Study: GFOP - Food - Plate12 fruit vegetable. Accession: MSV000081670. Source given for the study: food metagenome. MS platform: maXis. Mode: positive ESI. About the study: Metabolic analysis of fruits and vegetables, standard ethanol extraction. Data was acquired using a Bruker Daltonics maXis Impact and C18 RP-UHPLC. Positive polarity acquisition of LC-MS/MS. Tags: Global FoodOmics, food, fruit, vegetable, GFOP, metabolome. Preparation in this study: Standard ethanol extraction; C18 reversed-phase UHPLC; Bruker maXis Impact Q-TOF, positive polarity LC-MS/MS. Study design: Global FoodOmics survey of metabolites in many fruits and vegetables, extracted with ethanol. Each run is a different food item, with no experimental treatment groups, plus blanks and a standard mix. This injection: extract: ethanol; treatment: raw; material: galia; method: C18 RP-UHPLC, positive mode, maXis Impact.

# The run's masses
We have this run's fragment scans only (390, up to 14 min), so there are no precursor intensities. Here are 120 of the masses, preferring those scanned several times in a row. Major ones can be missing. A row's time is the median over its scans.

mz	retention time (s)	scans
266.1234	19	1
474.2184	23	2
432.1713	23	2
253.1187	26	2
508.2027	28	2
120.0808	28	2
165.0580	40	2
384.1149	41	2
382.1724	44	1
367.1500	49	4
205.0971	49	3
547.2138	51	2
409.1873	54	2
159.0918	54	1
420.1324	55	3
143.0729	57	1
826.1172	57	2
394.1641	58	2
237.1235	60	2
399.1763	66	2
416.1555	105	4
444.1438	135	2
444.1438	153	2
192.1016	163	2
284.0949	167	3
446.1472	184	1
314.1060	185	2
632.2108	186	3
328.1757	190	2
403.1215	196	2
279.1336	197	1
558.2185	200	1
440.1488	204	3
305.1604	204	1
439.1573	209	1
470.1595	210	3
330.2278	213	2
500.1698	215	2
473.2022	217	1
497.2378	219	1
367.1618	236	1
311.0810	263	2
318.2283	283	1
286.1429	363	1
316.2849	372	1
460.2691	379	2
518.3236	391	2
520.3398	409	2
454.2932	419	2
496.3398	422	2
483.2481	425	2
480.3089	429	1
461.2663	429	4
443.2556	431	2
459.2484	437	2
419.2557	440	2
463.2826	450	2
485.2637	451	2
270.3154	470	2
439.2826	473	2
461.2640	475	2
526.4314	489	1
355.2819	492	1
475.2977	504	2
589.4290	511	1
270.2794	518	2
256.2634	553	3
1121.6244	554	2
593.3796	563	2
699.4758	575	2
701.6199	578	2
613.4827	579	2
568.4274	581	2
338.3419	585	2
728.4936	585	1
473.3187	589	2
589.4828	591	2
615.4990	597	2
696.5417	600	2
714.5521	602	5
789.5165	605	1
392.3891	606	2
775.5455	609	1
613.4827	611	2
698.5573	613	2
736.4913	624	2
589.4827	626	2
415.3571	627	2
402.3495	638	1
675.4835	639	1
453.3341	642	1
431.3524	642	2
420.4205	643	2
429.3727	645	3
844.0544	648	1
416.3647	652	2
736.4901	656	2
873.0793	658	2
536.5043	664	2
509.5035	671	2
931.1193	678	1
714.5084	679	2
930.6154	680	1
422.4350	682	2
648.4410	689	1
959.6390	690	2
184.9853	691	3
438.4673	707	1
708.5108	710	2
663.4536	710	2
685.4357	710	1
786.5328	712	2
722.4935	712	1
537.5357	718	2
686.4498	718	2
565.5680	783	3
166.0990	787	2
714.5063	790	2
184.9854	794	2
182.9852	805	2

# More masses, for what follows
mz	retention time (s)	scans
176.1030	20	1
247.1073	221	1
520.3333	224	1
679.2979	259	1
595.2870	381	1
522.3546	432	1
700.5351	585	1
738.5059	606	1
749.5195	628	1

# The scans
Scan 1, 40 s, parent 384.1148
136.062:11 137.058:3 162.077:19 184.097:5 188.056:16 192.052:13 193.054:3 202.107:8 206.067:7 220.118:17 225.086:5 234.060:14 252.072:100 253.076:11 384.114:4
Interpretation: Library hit: S-N6-succinyladenosine; C14H17N5O8; [M+H]+; O=C(O)CC(Nc1ncnc2c1ncn2C1OC(CO)C(O)C1O)C(=O)O. Class: Purine nucleosides.
Peaks: 136.062 C5H6N5+ protonated adenine; 162.077 C7H8N5+; 192.052 C7H6N5O2+; 206.067 C8H8N5O2+; 234.060 C8H12NO7+; 252.072 C9H10N5O4+ (*n1cnc2c(NC(CC(=O)O)C(=O)O)ncnc21); 384.114 C14H18N5O8+ precursor

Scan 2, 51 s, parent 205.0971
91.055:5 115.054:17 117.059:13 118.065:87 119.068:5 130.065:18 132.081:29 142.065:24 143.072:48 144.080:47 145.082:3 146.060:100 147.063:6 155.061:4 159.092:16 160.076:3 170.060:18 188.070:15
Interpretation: [M+H]+, C11H12N2O2, NC(Cc1c[nH]c2ccccc12)C(=O)O, Tryptophan [level 2]. (Organoheterocyclic compounds / Indoles and derivatives).
Peaks: 91.055 C7H7+; 115.054 C9H7+ (C2H6N2O2 lost); 118.065 C8H8N+ (*c1c[nH]c2ccccc12); 130.065 C9H8N+ indolylmethyl (quinolinium); 132.081 C9H10N+ (*Cc1c[nH]c2ccccc12); 142.065 C10H8N+ (CH5NO2 lost); 143.072 C10H9N+•; 144.080 C10H10N+ (CH3NO2 lost); 146.060 C9H8NO+ (C2H5NO lost); 159.092 C10H11N2+ tryptophan immonium; 170.060 C11H8NO+ (H2O + NH3 lost); 188.070 C11H10NO2+ (NH3 lost)

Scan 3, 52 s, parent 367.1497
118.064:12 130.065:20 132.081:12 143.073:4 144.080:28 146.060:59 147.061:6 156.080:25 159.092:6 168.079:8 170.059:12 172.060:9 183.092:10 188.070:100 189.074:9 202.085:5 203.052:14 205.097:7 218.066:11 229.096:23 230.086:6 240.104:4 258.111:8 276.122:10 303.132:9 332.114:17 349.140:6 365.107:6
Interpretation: C17H22N2O7, [M+H]+: 1-beta-D-Glucopyranosyl-L-tryptophan or an isomer (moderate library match). NC(Cc1cn(C2OC(CO)C(O)C(O)C2O)c2ccccc12)C(=O)O. Belongs to Nucleosides, nucleotides, and analogues / Nucleoside and nucleotide analogues.
Peaks: 118.064 C8H8N+; 130.065 C9H8N+; 132.081 C9H10N+; 144.080 C10H10N+; 146.060 C9H8NO+; 156.080 C11H10N+; 159.092 C10H11N2+; 170.059 C11H8NO+; 172.060 C7H10NO4+; 183.092 C12H11N2+; 188.070 C11H10NO2+; 202.085 C12H12NO2+; 218.066 C8H12NO6+; 229.096 C13H13N2O2+; 276.122 C15H18NO4+ (C2H5NO3 lost); 332.114 C17H18NO6+ (H2O + NH3 lost)

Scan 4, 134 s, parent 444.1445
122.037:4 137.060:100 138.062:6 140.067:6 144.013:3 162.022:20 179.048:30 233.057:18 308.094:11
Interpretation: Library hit: COc1cc(CNC(CCC(=O)NC(CS)C(=O)NCC(=O)O)C(=O)O)ccc1O; C18H25N3O8S; [M+H]+.
Peaks: 137.060 C8H9O2+ (*Cc1ccc(O)c(OC)c1); 162.022 C5H8NO3S+ (*C(CS)C(=O)NCC(=O)O)

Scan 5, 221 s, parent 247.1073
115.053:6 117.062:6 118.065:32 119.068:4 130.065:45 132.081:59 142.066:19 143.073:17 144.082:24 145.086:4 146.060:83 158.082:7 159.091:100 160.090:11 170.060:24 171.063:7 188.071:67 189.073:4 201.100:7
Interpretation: N-Acetyltryptophan, C13H14N2O3, [M+H]+, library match (level 2). SMILES CC(O)=NC(Cc1c[nH]c2ccccc12)C(=O)O. (Organic acids and derivatives > Carboxylic acids and derivatives).
Peaks: 115.053 C9H7+; 118.065 C8H8N+ (*c1c[nH]c2ccccc12); 130.065 C9H8N+ indolylmethyl (quinolinium); 132.081 C9H10N+ (*Cc1c[nH]c2ccccc12); 142.066 C10H8N+; 143.073 C10H9N+•; 146.060 C9H8NO+; 158.082 C7H12NO3+ (C6H3N lost); 159.091 C10H11N2+ tryptophan immonium; 170.060 C11H8NO+ (C2H7NO2 lost); 188.071 C11H10NO2+ (*C(Cc1c[nH]c2ccccc12)C(=O)O)

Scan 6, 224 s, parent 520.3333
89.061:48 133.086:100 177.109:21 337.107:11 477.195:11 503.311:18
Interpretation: [M+NH4]+ of C22H46O12; best candidate, uncertain: undecaethylene glycol, OCCOCCOCCOCCOCCOCCOCCOCCOCCOCCOCCO. A better scan would help confirm this.
Structure candidates for C22H46O12 [M+NH4]+, most likely first: undecaethylene glycol, OCCOCCOCCOCCOCCOCCOCCOCCOCCOCCOCCO (0.55); CCOC(O)COCCOCCOCCOCCOCCOCCOCCOCCOCCO (0.03); none of these (0.42)
Peaks: 89.061 C4H9O2+; 133.086 C6H13O3+

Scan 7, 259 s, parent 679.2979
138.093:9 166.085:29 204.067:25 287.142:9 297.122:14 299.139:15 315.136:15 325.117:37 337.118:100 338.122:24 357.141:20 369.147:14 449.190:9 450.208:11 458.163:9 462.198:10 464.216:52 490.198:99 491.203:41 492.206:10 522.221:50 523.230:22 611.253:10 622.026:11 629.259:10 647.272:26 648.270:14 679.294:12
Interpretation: [M+H]+ of C35H42N4O10; best candidate, uncertain: Hv-NCC-1, COC(=O)C1C(=O)c2c([nH]c(Cc3[nH]c(C=O)c(C)c3CCO)c2C)C1c1[nH]c(CC2NC(=O)C(C(O)CO)=C2C)c(C)c1CCC(=O)O. Class: Tetrapyrroles and derivatives.
Structure candidates for C35H42N4O10 [M+H]+, most likely first: Hv-NCC-1, COC(=O)C1C(=O)c2c([nH]c(Cc3[nH]c(C=O)c(C)c3CCO)c2C)C1c1[nH]c(CC2NC(=O)C(C(O)CO)=C2C)c(C)c1CCC(=O)O (0.67); none of these (0.33)
Peaks: 166.085 C7H10N4O+•; 204.067 C14H8N2+•; 297.122 C17H17N2O3+; 299.139 C17H19N2O3+; 315.136 C20H17N3O+•; 325.117 C18H17N2O4+; 337.118 C19H17N2O4+; 357.141 C14H21N4O7+; 369.147 C23H19N3O2+•; 462.198 C23H30N2O8+•; 464.216 C23H32N2O8+•; 490.198 C27H28N3O6+; 522.221 C25H34N2O10+•; 523.230 C25H35N2O10+; 629.259 C34H37N4O8+; 647.272 C34H39N4O9+ (CH4O lost); 679.294 C35H43N4O10+ precursor

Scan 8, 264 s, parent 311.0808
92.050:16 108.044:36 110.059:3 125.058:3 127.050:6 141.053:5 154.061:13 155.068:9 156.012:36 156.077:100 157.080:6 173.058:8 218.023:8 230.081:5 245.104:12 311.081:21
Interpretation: Likely Sulfadimethoxine, COc1cc(NS(=O)(=O)c2ccc(N)cc2)nc(OC)n1 (C12H14N4O4S, [M+H]+). Class: Benzene and substituted derivatives.
Structure candidates for C12H14N4O4S [M+H]+, most likely first: Sulfadimethoxine, COc1cc(NS(=O)(=O)c2ccc(N)cc2)nc(OC)n1 (0.79); sulphamoprine, COc1cc(OC)nc(NS(=O)(=O)c2ccc(N)cc2)n1 (0.09); Sulfadoxine, COc1ncnc(NS(=O)(=O)c2ccc(N)cc2)c1OC (0.05); none of these (0.07)
Peaks: 92.050 C6H6N+ (*c1ccc(N)cc1); 108.044 C6H6NO+; 127.050 C5H7N2O2+; 154.061 C6H8N3O2+ (*Nc1cc(OC)nc(OC)n1); 156.012 C6H6NO2S+ (*S(=O)(=O)c1ccc(N)cc1); 156.077 C6H10N3O2+ (*Nc1cc(OC)nc(OC)n1); 218.023 C6H8N3O4S+ (*S(=O)(=O)Nc1cc(OC)nc(OC)n1); 245.104 C12H13N4O2+ (H2O2S lost); 311.081 C12H15N4O4S+ precursor

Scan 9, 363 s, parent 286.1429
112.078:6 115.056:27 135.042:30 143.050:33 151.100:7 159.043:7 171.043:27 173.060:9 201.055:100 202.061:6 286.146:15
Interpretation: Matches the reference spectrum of Piperine. Formula C17H19NO3, ion [M+H]+, structure O=C(C=CC=Cc1ccc2c(c1)OCO2)N1CCCCC1. Compound class: Alkaloids and derivatives.
Peaks: 143.050 C10H7O+; 159.043 C10H7O2+; 171.043 C11H7O2+; 173.060 C11H9O2+ (*C=CC=Cc1ccc2c(c1)OCO2); 201.055 C12H9O3+ (*C(=O)C=CC=Cc1ccc2c(c1)OCO2); 286.146 C17H20NO3+ precursor

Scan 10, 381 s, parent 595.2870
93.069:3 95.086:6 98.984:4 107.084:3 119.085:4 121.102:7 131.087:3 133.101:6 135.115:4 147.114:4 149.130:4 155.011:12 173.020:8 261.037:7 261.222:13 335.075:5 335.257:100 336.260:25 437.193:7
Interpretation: Likely the lipid LPI 18:3 (C27H47O12P, [M+H]+).
Peaks: 95.086 C7H11+; 119.085 C9H11+; 133.101 C10H13+; 155.011 C3H8O5P+; 173.020 C3H10O6P+; 261.037 C6H14O9P+; 261.222 C18H29O+; 335.075 C9H20O11P+; 335.257 C21H35O3+; 437.193 C19H34O9P+

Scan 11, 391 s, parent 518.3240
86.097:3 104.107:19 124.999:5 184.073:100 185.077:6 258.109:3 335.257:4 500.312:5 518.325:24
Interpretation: Level 3: LPC 18:3 | C26H48NO7P | [M+H]+.
Peaks: 104.107 C5H14NO+; 124.999 C2H6O4P+; 184.073 C5H15NO4P+; 500.312 C26H47NO6P+ (H2O lost); 518.325 C26H49NO7P+ precursor

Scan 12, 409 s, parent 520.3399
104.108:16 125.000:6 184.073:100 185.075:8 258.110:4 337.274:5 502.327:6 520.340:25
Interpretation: Lipid: LPC 18:2 (C26H50NO7P, [M+H]+).
Peaks: 104.108 C5H14NO+; 125.000 C2H6O4P+; 184.073 C5H15NO4P+; 258.110 C8H21NO6P+; 337.274 C21H37O3+; 520.340 C26H51NO7P+ precursor

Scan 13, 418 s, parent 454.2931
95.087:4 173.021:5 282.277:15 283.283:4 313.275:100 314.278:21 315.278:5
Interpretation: Level 3: LPE 16:0 | C21H44NO7P | [M+H]+.
Peaks: 173.021 C3H10O6P+; 313.275 C19H37O3+

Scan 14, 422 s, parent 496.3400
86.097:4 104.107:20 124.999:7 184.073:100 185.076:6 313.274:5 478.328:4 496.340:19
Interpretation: Fragments are those of a lysophosphatidylcholine. Mass fits LPC 16:0, C24H50NO7P, as [M+H]+.
Peaks: 104.107 C5H14NO+; 124.999 C2H6O4P+; 184.073 C5H15NO4P+; 313.274 C19H37O3+; 496.340 C24H51NO7P+ precursor

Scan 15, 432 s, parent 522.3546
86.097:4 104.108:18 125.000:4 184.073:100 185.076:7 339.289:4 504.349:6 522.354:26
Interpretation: [M+H]+ of LPC 18:1, C26H52NO7P (rule-based lipid annotation).
Peaks: 86.097 C5H12N+; 104.108 C5H14NO+; 184.073 C5H15NO4P+; 522.354 C26H53NO7P+ precursor

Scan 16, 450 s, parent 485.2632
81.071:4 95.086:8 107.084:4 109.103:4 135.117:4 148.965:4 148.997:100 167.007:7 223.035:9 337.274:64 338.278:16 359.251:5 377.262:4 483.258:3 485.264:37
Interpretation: Tentatively CCCCCC=CCC=CCCCCCCCC(=O)OCC(O)COP(=O)(O)OCC or a related isomer (C23H43O7P, [M+Na]+). Class: Glycerophospholipids.
Structure candidates for C23H43O7P [M+Na]+, most likely first: CCCCCC=CCC=CCCCCCCCC(=O)OCC(O)COP(=O)(O)OCC (0.35); CCCCCC=CCC=CCCCCCCCC(=O)OCC(O)COP(=O)(OC)OC (in silico) (0.07); none of these (0.58)
Peaks: 95.086 C7H11+; 135.117 C10H15+; 148.997 C2H7NaO4P+; 167.007 C2H9NaO5P+; 223.035 C5H13NaO6P+; 337.274 C21H37O3+

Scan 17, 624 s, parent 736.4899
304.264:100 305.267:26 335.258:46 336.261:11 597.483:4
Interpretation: [M+H]+ of C41H70NO8P; probably LNAPE 36:6|LNAPE 18:3/N-18:3, CCC=CCC=CCC=CCCCCCCCC(=O)NCCOP(=O)(O)OCC(O)COC(=O)CCCCCCCC=CCC=CCC=CCC or a near isomer.
Peaks: 304.264 C20H34NO+; 335.258 C21H35O3+

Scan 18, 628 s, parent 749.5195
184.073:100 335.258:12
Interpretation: Tentatively the lipid SM 37:7;O3 (C42H73N2O7P, [M+H]+).
Peaks: 184.073 C5H15NO4P+; 335.258 C21H35O3+

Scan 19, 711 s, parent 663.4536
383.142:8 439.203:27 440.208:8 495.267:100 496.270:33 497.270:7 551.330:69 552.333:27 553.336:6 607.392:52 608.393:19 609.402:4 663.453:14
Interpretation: [M+H]+ of Tris(2,4-di-tert-butylphenyl)phosphate (C42H63O4P); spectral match. CC(C)(C)c1ccc(OP(=O)(Oc2ccc(C(C)(C)C)cc2C(C)(C)C)Oc2ccc(C(C)(C)C)cc2C(C)(C)C)c(C(C)(C)C)c1. Class: Organic phosphoric acids and derivatives.
Peaks: 439.203 C26H32O4P+; 495.267 C30H40O4P+; 551.330 C34H48O4P+; 607.392 C38H56O4P+ (C4H8 lost); 663.453 C42H64O4P+ precursor

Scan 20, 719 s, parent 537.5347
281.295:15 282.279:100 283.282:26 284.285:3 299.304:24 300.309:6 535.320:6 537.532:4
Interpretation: Tentatively N-[2-(hexadecanoylamino)ethyl]hexadecanamide, CCCCCCCCCCCCCCCC(=O)NCCNC(=O)CCCCCCCCCCCCCCC or a related isomer (C34H68N2O2, [M+H]+). Class: Fatty Acyls. A better scan would help confirm this.
Peaks: 281.295 C18H37N2+; 282.279 C18H36NO+; 537.532 C34H69N2O2+ precursor

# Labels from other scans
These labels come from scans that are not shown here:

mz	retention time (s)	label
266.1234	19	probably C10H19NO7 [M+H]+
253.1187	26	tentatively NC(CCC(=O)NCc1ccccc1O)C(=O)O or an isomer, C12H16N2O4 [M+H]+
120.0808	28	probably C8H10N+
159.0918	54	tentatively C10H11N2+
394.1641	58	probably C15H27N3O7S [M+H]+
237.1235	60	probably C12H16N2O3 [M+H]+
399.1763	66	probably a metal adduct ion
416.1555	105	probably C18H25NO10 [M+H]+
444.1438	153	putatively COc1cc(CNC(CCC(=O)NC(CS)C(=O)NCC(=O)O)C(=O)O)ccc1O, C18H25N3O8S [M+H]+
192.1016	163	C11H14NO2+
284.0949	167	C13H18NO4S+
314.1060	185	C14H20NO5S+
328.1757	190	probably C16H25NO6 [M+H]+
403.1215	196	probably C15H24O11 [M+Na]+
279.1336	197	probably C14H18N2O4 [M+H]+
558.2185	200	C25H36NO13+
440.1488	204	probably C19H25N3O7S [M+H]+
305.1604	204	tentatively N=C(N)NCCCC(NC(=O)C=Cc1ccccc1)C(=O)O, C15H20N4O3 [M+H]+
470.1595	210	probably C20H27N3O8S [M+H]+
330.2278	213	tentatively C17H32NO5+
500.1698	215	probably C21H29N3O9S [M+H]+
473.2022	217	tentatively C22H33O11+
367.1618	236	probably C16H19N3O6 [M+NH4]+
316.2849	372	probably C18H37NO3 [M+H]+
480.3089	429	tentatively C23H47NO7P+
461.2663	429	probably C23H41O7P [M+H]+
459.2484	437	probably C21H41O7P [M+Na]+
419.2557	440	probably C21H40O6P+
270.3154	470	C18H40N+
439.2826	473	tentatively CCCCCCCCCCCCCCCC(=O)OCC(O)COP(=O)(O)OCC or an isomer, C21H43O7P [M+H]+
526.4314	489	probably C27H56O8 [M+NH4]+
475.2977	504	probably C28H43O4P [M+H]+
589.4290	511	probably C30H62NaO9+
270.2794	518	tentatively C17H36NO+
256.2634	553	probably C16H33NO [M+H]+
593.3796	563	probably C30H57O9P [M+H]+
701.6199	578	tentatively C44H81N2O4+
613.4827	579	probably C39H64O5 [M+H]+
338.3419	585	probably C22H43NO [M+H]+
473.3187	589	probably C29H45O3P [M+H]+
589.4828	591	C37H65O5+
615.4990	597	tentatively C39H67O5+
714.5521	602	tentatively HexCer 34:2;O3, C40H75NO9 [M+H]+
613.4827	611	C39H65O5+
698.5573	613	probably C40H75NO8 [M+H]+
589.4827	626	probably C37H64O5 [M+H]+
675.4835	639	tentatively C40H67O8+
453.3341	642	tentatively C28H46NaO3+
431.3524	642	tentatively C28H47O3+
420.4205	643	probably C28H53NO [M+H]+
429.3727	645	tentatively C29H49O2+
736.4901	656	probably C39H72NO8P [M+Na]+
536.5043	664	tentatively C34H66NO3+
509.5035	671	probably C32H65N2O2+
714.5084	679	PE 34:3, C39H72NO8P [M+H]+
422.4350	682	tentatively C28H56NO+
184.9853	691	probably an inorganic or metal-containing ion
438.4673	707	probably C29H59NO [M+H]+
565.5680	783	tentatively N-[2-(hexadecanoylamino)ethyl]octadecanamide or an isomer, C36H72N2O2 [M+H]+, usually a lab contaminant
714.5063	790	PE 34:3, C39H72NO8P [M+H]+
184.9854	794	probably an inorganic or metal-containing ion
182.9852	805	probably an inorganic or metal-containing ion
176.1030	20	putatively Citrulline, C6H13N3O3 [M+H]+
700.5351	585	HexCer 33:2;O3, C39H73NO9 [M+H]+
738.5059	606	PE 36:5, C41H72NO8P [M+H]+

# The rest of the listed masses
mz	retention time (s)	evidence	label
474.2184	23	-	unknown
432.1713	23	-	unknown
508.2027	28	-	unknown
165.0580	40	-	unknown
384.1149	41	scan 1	putatively S-N6-succinyladenosine, C14H17N5O8 [M+H]+
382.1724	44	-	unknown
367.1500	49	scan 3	tentatively 1-beta-D-Glucopyranosyl-L-tryptophan or an isomer, C17H22N2O7 [M+H]+
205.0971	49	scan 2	putatively Tryptophan, C11H12N2O2 [M+H]+
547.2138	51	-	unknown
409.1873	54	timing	probably [2M+H]+ of the molecule that gives 205.0971 (putatively Tryptophan)
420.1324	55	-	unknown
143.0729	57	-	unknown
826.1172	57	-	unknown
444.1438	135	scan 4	putatively COc1cc(CNC(CCC(=O)NC(CS)C(=O)NCC(=O)O)C(=O)O)ccc1O, C18H25N3O8S [M+H]+
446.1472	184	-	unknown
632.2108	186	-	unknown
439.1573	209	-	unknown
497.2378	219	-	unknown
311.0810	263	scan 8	likely Sulfadimethoxine, C12H14N4O4S [M+H]+, often an added standard
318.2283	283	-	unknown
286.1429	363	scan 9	putatively Piperine, C17H19NO3 [M+H]+
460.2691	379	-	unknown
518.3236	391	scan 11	LPC 18:3, C26H48NO7P [M+H]+
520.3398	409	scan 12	LPC 18:2, C26H50NO7P [M+H]+
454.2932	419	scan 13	LPE 16:0, C21H44NO7P [M+H]+
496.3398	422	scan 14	LPC 16:0, C24H50NO7P [M+H]+
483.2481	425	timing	probably [M+Na]+ of the molecule that gives 461.2663 (C23H41O7P)
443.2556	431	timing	probably [M+H-H2O]+ of the molecule that gives 461.2663 (C23H41O7P)
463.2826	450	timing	probably [M+H]+ of the molecule that gives 485.2637 (tentatively CCCCCC=CCC=CCCCCCCCC(=O)OCC(O)COP(=O)(O)OCC or an isomer)
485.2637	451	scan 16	tentatively CCCCCC=CCC=CCCCCCCCC(=O)OCC(O)COP(=O)(O)OCC or an isomer, C23H43O7P [M+Na]+
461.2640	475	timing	probably [M+Na]+ of the molecule that gives 439.2826 (tentatively CCCCCCCCCCCCCCCC(=O)OCC(O)COP(=O)(O)OCC or an isomer)
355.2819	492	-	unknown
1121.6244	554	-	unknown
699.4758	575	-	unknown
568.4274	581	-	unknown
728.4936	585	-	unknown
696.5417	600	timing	probably [M+H-H2O]+ of the molecule that gives 714.5521 (tentatively HexCer 34:2;O3)
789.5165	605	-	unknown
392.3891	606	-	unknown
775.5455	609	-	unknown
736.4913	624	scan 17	likely LNAPE 36:6|LNAPE 18:3/N-18:3 or an isomer, C41H70NO8P [M+H]+
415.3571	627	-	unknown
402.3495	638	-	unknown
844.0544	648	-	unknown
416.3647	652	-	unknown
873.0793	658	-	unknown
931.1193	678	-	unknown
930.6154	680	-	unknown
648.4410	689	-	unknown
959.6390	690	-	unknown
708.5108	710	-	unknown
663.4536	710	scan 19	putatively Tris(2,4-di-tert-butylphenyl)phosphate, C42H63O4P [M+H]+, usually a lab contaminant
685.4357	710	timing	probably [M+Na]+ of the molecule that gives 663.4536 (putatively Tris(2,4-di-tert-butylphenyl)phosphate), usually a lab contaminant
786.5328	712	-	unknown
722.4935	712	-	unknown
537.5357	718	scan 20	tentatively N-[2-(hexadecanoylamino)ethyl]hexadecanamide or an isomer, C34H68N2O2 [M+H]+, usually a lab contaminant
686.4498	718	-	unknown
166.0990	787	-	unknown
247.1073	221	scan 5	putatively N-Acetyltryptophan, C13H14N2O3 [M+H]+
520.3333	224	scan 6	tentatively undecaethylene glycol, C22H46O12 [M+NH4]+, usually a lab contaminant
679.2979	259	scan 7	tentatively Hv-NCC-1, C35H42N4O10 [M+H]+
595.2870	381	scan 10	likely LPI 18:3, C27H47O12P [M+H]+
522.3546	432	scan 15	LPC 18:1, C26H52NO7P [M+H]+
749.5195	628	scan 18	tentatively SM 37:7;O3, C42H73N2O7P [M+H]+

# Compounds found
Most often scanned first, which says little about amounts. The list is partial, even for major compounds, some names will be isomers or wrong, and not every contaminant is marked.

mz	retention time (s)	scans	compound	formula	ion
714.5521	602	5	tentatively HexCer 34:2;O3	C40H75NO9	[M+H]+
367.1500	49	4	tentatively 1-beta-D-Glucopyranosyl-L-tryptophan or an isomer	C17H22N2O7	[M+H]+
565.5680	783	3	tentatively N-[2-(hexadecanoylamino)ethyl]octadecanamide or an isomer, usually a lab contaminant	C36H72N2O2	[M+H]+
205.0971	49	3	putatively Tryptophan	C11H12N2O2	[M+H]+
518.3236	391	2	LPC 18:3	C26H48NO7P	[M+H]+
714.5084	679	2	PE 34:3	C39H72NO8P	[M+H]+
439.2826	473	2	tentatively CCCCCCCCCCCCCCCC(=O)OCC(O)COP(=O)(O)OCC or an isomer	C21H43O7P	[M+H]+
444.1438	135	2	putatively COc1cc(CNC(CCC(=O)NC(CS)C(=O)NCC(=O)O)C(=O)O)ccc1O	C18H25N3O8S	[M+H]+
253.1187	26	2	tentatively NC(CCC(=O)NCc1ccccc1O)C(=O)O or an isomer	C12H16N2O4	[M+H]+
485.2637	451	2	tentatively CCCCCC=CCC=CCCCCCCCC(=O)OCC(O)COP(=O)(O)OCC or an isomer	C23H43O7P	[M+Na]+
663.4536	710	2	putatively Tris(2,4-di-tert-butylphenyl)phosphate, usually a lab contaminant	C42H63O4P	[M+H]+
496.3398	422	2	LPC 16:0	C24H50NO7P	[M+H]+
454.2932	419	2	LPE 16:0	C21H44NO7P	[M+H]+
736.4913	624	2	likely LNAPE 36:6|LNAPE 18:3/N-18:3 or an isomer	C41H70NO8P	[M+H]+
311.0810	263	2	likely Sulfadimethoxine, often an added standard	C12H14N4O4S	[M+H]+
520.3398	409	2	LPC 18:2	C26H50NO7P	[M+H]+
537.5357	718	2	tentatively N-[2-(hexadecanoylamino)ethyl]hexadecanamide or an isomer, usually a lab contaminant	C34H68N2O2	[M+H]+
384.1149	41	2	putatively S-N6-succinyladenosine	C14H17N5O8	[M+H]+
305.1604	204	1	tentatively N=C(N)NCCCC(NC(=O)C=Cc1ccccc1)C(=O)O	C15H20N4O3	[M+H]+
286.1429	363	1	putatively Piperine	C17H19NO3	[M+H]+
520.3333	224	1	tentatively undecaethylene glycol, usually a lab contaminant	C22H46O12	[M+NH4]+
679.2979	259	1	tentatively Hv-NCC-1	C35H42N4O10	[M+H]+
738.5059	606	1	PE 36:5	C41H72NO8P	[M+H]+
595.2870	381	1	likely LPI 18:3	C27H47O12P	[M+H]+
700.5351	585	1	HexCer 33:2;O3	C39H73NO9	[M+H]+
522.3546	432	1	LPC 18:1	C26H52NO7P	[M+H]+
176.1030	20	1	putatively Citrulline	C6H13N3O3	[M+H]+
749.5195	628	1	tentatively SM 37:7;O3	C42H73N2O7P	[M+H]+
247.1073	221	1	putatively N-Acetyltryptophan	C13H14N2O3	[M+H]+